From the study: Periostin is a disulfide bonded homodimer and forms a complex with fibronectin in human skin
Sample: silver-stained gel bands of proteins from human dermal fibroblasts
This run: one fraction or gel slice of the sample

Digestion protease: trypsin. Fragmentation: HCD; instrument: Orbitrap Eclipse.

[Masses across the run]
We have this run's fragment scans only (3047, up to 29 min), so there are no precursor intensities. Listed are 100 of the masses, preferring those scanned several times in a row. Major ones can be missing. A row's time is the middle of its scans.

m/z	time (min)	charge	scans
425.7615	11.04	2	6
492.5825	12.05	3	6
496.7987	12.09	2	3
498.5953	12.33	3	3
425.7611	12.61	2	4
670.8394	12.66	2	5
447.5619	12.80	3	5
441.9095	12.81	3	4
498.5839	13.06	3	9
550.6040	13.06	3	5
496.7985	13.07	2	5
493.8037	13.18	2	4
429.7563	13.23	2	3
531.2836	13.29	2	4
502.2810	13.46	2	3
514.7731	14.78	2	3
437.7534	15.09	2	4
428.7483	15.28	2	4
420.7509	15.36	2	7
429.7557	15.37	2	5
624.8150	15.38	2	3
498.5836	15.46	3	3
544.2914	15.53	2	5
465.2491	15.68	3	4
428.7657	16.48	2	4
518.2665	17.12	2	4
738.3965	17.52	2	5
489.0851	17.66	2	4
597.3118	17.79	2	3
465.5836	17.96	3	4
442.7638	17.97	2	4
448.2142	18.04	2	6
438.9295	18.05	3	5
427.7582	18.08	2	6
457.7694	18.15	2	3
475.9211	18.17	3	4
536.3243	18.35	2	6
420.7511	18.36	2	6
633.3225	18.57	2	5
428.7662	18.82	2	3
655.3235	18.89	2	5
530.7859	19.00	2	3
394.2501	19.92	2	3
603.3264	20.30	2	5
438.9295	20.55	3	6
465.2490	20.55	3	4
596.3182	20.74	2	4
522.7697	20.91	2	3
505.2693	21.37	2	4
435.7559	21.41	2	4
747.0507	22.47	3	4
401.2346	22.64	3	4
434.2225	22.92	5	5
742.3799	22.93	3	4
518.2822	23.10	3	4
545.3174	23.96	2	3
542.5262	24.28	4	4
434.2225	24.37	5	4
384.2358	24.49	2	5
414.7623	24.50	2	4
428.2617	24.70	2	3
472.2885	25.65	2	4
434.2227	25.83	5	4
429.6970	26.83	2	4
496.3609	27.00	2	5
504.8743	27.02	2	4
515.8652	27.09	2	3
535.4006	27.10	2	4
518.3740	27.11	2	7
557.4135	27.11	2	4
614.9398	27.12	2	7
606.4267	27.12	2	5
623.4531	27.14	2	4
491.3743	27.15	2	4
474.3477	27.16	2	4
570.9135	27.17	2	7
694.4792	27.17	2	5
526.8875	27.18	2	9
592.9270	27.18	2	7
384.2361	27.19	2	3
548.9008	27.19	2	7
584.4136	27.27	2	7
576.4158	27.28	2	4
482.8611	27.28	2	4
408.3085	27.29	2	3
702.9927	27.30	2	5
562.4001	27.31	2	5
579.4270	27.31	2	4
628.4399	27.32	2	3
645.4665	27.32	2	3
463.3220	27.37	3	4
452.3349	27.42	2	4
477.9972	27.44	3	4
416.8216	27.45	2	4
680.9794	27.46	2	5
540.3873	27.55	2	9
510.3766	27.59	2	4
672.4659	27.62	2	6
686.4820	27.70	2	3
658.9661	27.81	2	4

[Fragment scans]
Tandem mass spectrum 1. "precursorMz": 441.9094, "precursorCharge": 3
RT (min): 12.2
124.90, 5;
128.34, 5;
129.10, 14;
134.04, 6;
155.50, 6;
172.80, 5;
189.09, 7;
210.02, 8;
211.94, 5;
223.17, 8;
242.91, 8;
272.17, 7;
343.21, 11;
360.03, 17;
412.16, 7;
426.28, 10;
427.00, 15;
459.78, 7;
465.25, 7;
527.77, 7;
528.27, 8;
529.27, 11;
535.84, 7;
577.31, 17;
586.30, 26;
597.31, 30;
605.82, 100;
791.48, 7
Peptide matches:
1) LGVRPSQGGEAPR, very high, 99%
Protein: Fibronectin (FN1, P02751)
Peak annotations: y2 = 272.17, y3 = 343.21, b4 = 426.28, y10++ = 527.77, y10++ isotope = 528.27, y5 = 529.27, y11++ = 577.31, y6 = 586.30, y12-NH3++ = 597.31, y12++ = 605.82

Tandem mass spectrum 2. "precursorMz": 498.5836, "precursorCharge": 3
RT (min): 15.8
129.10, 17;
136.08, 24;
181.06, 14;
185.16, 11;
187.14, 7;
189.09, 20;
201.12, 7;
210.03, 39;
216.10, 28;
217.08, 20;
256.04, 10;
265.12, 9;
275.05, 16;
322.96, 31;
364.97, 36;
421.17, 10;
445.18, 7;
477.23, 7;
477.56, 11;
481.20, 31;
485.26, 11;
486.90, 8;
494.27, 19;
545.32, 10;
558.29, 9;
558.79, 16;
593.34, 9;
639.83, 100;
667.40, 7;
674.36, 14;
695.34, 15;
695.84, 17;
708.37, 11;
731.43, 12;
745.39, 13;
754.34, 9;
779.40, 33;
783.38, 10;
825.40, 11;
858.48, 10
Peptide matches:
1) SQYEQLAEQNRK, very high, 99%
Protein: Keratin, type I cytoskeletal 10 (KRT10, P13645) (or a close relative), a common contaminant
Peak annotations: y1-H2O = 129.10, imm(Y) = 136.08, b2 = 216.10, internal QYE = 421.17, y8-NH3++ = 485.26, y4 = 545.32, y9++ = 558.29, y10++ = 639.83, y5 = 674.36, y11-NH3++ = 695.34, y11-NH3++ isotope = 695.84, y6 = 745.39, y7 = 858.48

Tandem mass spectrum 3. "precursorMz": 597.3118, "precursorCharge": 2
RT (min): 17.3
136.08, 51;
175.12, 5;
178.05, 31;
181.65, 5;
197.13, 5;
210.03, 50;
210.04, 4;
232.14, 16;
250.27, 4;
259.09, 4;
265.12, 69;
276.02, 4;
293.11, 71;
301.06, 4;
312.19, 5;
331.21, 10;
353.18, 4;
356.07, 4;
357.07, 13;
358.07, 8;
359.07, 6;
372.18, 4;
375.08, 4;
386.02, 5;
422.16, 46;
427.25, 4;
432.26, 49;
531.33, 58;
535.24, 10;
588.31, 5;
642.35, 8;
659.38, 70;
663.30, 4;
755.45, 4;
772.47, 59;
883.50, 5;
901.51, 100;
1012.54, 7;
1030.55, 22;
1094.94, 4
Peptide matches:
1) YEELQVTVGR, very high, 99%
Protein: Keratin, type II cytoskeletal 2 epidermal (KRT2, P35908) (or a close relative), a common contaminant
Peak annotations: imm(Y) = 136.08, y1 = 175.12, y2 = 232.14, internal EE = 259.09, a2 = 265.12, b2 = 293.11, y3 = 331.21, internal EEL = 372.18, b3 = 422.16, y4 = 432.26, y5 = 531.33, b4 = 535.24, prec-H2O++ = 588.31, y6-NH3 = 642.35, y6 = 659.38, b5 = 663.30, y7-NH3 = 755.45, y7 = 772.47, y8-H2O = 883.50, y8 = 901.51, y9-H2O = 1012.54, y9 = 1030.55

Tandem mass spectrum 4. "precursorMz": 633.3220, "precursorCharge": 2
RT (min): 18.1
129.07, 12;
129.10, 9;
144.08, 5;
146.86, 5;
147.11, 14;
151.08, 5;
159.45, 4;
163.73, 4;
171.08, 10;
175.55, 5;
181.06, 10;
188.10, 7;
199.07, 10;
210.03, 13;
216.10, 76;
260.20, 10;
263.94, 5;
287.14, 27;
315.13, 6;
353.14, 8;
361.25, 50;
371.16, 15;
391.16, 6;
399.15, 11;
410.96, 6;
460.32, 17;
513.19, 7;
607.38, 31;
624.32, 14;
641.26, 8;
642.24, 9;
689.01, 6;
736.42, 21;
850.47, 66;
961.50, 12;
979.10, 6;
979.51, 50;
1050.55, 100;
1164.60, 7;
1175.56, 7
Peptide matches:
1) TNAENEFVTIK, very high, 99%
Protein: Keratin, type II cytoskeletal 1 (KRT1, P04264) (or a close relative), a common contaminant
Peak annotations: y1-H2O = 129.10, y1 = 147.11, a2 = 188.10, b2-NH3 = 199.07, b2 = 216.10, y2 = 260.20, b3 = 287.14, internal NAE = 315.13, y3 = 361.25, internal NEF = 391.16, b4-NH3 = 399.15, y4 = 460.32, b5-NH3 = 513.19, y5 = 607.38, prec-H2O++ = 624.32, b6-H2O = 641.26, b6-NH3 = 642.24, y6 = 736.42, y7 = 850.47, y8-H2O = 961.50, y8 = 979.51, y9 = 1050.55

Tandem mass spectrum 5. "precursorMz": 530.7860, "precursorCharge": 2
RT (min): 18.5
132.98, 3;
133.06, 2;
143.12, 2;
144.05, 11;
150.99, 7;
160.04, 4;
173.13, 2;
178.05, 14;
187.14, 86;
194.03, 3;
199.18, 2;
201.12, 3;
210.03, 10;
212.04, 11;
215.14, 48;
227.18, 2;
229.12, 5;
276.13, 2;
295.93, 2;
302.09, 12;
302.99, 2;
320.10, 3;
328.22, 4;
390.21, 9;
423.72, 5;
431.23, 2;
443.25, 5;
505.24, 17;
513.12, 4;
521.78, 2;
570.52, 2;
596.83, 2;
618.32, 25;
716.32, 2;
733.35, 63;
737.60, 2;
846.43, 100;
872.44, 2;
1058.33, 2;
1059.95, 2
Peptide matches:
1) TLLDIDNTR, very high, 99%
Protein: Keratin, type I cytoskeletal 9 (KRT9, P35527) (or a close relative), a common contaminant
Peak annotations: a2 = 187.14, internal LL-CO = 199.18, internal LD-CO = 201.12, b2 = 215.14, internal LL = 227.18, internal LD = 229.12, b3 = 328.22, y3 = 390.21, y7++ = 423.72, b4 = 443.25, y4 = 505.24, prec-H2O++ = 521.78, y5 = 618.32, y6-NH3 = 716.32, y6 = 733.35, y7 = 846.43

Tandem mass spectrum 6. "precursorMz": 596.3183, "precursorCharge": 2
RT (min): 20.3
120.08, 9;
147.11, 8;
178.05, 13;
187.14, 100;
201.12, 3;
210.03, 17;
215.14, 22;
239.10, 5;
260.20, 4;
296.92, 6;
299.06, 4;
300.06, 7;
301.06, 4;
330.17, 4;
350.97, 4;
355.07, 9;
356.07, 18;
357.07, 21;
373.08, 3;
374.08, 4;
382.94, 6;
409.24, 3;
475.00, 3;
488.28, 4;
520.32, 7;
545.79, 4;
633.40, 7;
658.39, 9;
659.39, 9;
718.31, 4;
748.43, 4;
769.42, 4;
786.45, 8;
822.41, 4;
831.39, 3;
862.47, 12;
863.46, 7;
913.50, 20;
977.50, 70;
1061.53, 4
Peptide matches:
1) TLDNDIM(+15.99)LIK, very high, 99%
Protein: Trypsin (P00761, Sus scrofa), a common contaminant
Peak annotations: y1 = 147.11, a2 = 187.14, b2 = 215.14, y2 = 260.20, b3 = 330.17, y4 = 520.32, y9++ = 545.79, y5 = 633.40, y6 = 748.43, y7 = 862.47, y8-CH4SO = 913.50, y8 = 977.50

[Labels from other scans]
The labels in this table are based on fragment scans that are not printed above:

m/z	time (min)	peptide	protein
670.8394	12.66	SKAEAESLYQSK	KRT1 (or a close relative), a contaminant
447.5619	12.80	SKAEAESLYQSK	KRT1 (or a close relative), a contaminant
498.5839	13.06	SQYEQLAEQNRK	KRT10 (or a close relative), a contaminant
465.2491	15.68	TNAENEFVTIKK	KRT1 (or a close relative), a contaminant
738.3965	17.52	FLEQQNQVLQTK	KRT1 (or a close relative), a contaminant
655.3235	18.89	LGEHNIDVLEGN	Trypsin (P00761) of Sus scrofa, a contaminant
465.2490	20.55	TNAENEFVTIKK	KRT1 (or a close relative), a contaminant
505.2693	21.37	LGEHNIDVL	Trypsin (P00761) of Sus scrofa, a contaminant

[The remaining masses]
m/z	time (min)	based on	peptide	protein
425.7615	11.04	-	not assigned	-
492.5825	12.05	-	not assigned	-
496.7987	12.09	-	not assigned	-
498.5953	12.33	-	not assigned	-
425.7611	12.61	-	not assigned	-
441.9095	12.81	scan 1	LGVRPSQGGEAPR	FN1
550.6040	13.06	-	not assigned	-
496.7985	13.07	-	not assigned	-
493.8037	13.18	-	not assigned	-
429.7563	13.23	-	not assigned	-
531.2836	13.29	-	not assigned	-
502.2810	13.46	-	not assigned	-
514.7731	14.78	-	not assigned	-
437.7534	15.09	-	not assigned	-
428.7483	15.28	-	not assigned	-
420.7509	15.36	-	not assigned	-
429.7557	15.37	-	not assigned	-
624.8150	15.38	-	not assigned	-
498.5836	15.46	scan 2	SQYEQLAEQNRK	KRT10 (or a close relative), a contaminant
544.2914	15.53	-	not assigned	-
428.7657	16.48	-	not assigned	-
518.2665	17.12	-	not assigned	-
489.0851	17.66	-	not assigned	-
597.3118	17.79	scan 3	YEELQVTVGR	KRT2 (or a close relative), a contaminant
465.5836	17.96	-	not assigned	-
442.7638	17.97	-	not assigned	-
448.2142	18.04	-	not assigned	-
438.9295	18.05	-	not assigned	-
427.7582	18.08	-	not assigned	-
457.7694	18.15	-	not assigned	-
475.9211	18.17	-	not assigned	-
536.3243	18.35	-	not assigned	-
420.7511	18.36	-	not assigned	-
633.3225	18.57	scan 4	TNAENEFVTIK	KRT1 (or a close relative), a contaminant
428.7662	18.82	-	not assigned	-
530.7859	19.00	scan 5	TLLDIDNTR	KRT9 (or a close relative), a contaminant
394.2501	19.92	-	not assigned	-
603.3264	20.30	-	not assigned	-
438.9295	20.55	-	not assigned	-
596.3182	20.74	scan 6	TLDNDIM(+15.99)LIK	Trypsin (P00761) of Sus scrofa, a contaminant
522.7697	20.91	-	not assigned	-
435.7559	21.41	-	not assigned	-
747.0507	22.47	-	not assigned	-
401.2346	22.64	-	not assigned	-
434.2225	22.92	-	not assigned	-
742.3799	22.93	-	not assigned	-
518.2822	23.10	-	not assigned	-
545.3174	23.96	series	likely an ethoxylated polymer, in a series with steps of C2H4O	-
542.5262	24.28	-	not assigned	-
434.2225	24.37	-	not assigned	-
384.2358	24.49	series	likely an ethoxylated polymer, in a series with steps of C2H4O	-
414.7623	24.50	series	likely an ethoxylated polymer, in a series with steps of C2H4O	-
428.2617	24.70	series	likely an ethoxylated polymer, in a series with steps of C2H4O	-
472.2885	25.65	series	likely an ethoxylated polymer, in a series with steps of C2H4O	-
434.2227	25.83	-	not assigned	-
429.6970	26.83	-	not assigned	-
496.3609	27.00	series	likely an ethoxylated polymer, in a series with steps of C2H4O	-
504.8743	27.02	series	likely an ethoxylated polymer, in a series with steps of C2H4O	-
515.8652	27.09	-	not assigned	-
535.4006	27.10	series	likely an ethoxylated polymer, in a series with steps of C2H4O	-
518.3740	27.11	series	likely an ethoxylated polymer, in a series with steps of C2H4O	-
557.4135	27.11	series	likely an ethoxylated polymer, in a series with steps of C2H4O	-
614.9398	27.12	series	likely an ethoxylated polymer, in a series with steps of C2H4O	-
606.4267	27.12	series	likely an ethoxylated polymer, in a series with steps of C2H4O	-
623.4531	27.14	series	likely an ethoxylated polymer, in a series with steps of C2H4O	-
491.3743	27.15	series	likely an ethoxylated polymer, in a series with steps of C2H4O	-
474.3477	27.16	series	likely an ethoxylated polymer, in a series with steps of C2H4O	-
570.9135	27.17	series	likely an ethoxylated polymer, in a series with steps of C2H4O	-
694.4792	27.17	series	likely an ethoxylated polymer, in a series with steps of C2H4O	-
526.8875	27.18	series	likely an ethoxylated polymer, in a series with steps of C2H4O	-
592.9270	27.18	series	likely an ethoxylated polymer, in a series with steps of C2H4O	-
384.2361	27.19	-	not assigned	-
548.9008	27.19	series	likely an ethoxylated polymer, in a series with steps of C2H4O	-
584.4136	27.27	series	likely an ethoxylated polymer, in a series with steps of C2H4O	-
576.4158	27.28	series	likely an ethoxylated polymer, in a series with steps of C2H4O	-
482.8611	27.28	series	likely an ethoxylated polymer, in a series with steps of C2H4O	-
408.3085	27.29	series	likely an ethoxylated polymer, in a series with steps of C2H4O	-
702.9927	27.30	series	likely an ethoxylated polymer, in a series with steps of C2H4O	-
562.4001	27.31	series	likely an ethoxylated polymer, in a series with steps of C2H4O	-
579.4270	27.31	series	likely an ethoxylated polymer, in a series with steps of C2H4O	-
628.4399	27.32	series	likely an ethoxylated polymer, in a series with steps of C2H4O	-
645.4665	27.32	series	likely an ethoxylated polymer, in a series with steps of C2H4O	-
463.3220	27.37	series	likely an ethoxylated polymer, in a series with steps of C2H4O	-
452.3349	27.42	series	likely an ethoxylated polymer, in a series with steps of C2H4O	-
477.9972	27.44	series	likely an ethoxylated polymer, in a series with steps of C2H4O	-
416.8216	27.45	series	likely an ethoxylated polymer, in a series with steps of C2H4O	-
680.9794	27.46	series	likely an ethoxylated polymer, in a series with steps of C2H4O	-
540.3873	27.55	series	likely an ethoxylated polymer, in a series with steps of C2H4O	-
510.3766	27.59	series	likely an ethoxylated polymer, in a series with steps of C2H4O	-
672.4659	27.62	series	likely an ethoxylated polymer, in a series with steps of C2H4O	-
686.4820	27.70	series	likely an ethoxylated polymer, in a series with steps of C2H4O	-
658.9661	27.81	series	likely an ethoxylated polymer, in a series with steps of C2H4O	-

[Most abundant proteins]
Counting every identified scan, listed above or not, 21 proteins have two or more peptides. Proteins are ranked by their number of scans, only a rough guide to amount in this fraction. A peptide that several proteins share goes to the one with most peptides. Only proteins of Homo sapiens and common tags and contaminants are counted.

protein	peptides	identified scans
Trypsin (P00761, Sus scrofa), a common contaminant	15	107
Keratin, type II cytoskeletal 1 (KRT1, P04264), a common contaminant	30	71
Keratin, type I cytoskeletal 10 (KRT10, P13645), a common contaminant	23	52
Keratin, type II cytoskeletal 2 epidermal (KRT2, P35908), a common contaminant	18	32
Keratin, type I cytoskeletal 9 (KRT9, P35527), a common contaminant	10	18
Periostin (POSTN, Q15063)	8	12
Fibronectin (FN1, P02751)	9	9
Keratin, type II cytoskeletal 5 (KRT5, P13647), a common contaminant	7	7
Keratin, type I cytoskeletal 14 (KRT14, P02533), a common contaminant	7	7
Elongation factor 1-alpha 1 (EEF1A1, P68104) (or a close relative)	3	7
Albumin (ALB, P02769, Bos taurus), a common contaminant	4	6
Beta-lactoglobulin (LGB, P02754, Bos taurus), a common contaminant	3	4
Actin, cytoplasmic 2 (ACTG1, P63261) (or a close relative)	3	3
Keratin, type II cytoskeletal 6B (KRT6B, P04259) (or a close relative), a common contaminant	3	3
Adenosylhomocysteinase (AHCY, P23526)	2	3
Ubiquitin-ribosomal protein eL40 fusion protein (UBA52, P62987) (or a close relative)	2	2
Albumin (ALB, P02768)	2	2
Collagen alpha-1(I) chain (COL1A1, P02452)	2	2
Dermcidin (DCD, P81605), a common contaminant	2	2
ATP-dependent RNA helicase DDX3X (DDX3X, O00571) (or a close relative)	2	2
Alpha-S1-casein (CSN1S1, P02662, Bos taurus), a common contaminant	2	2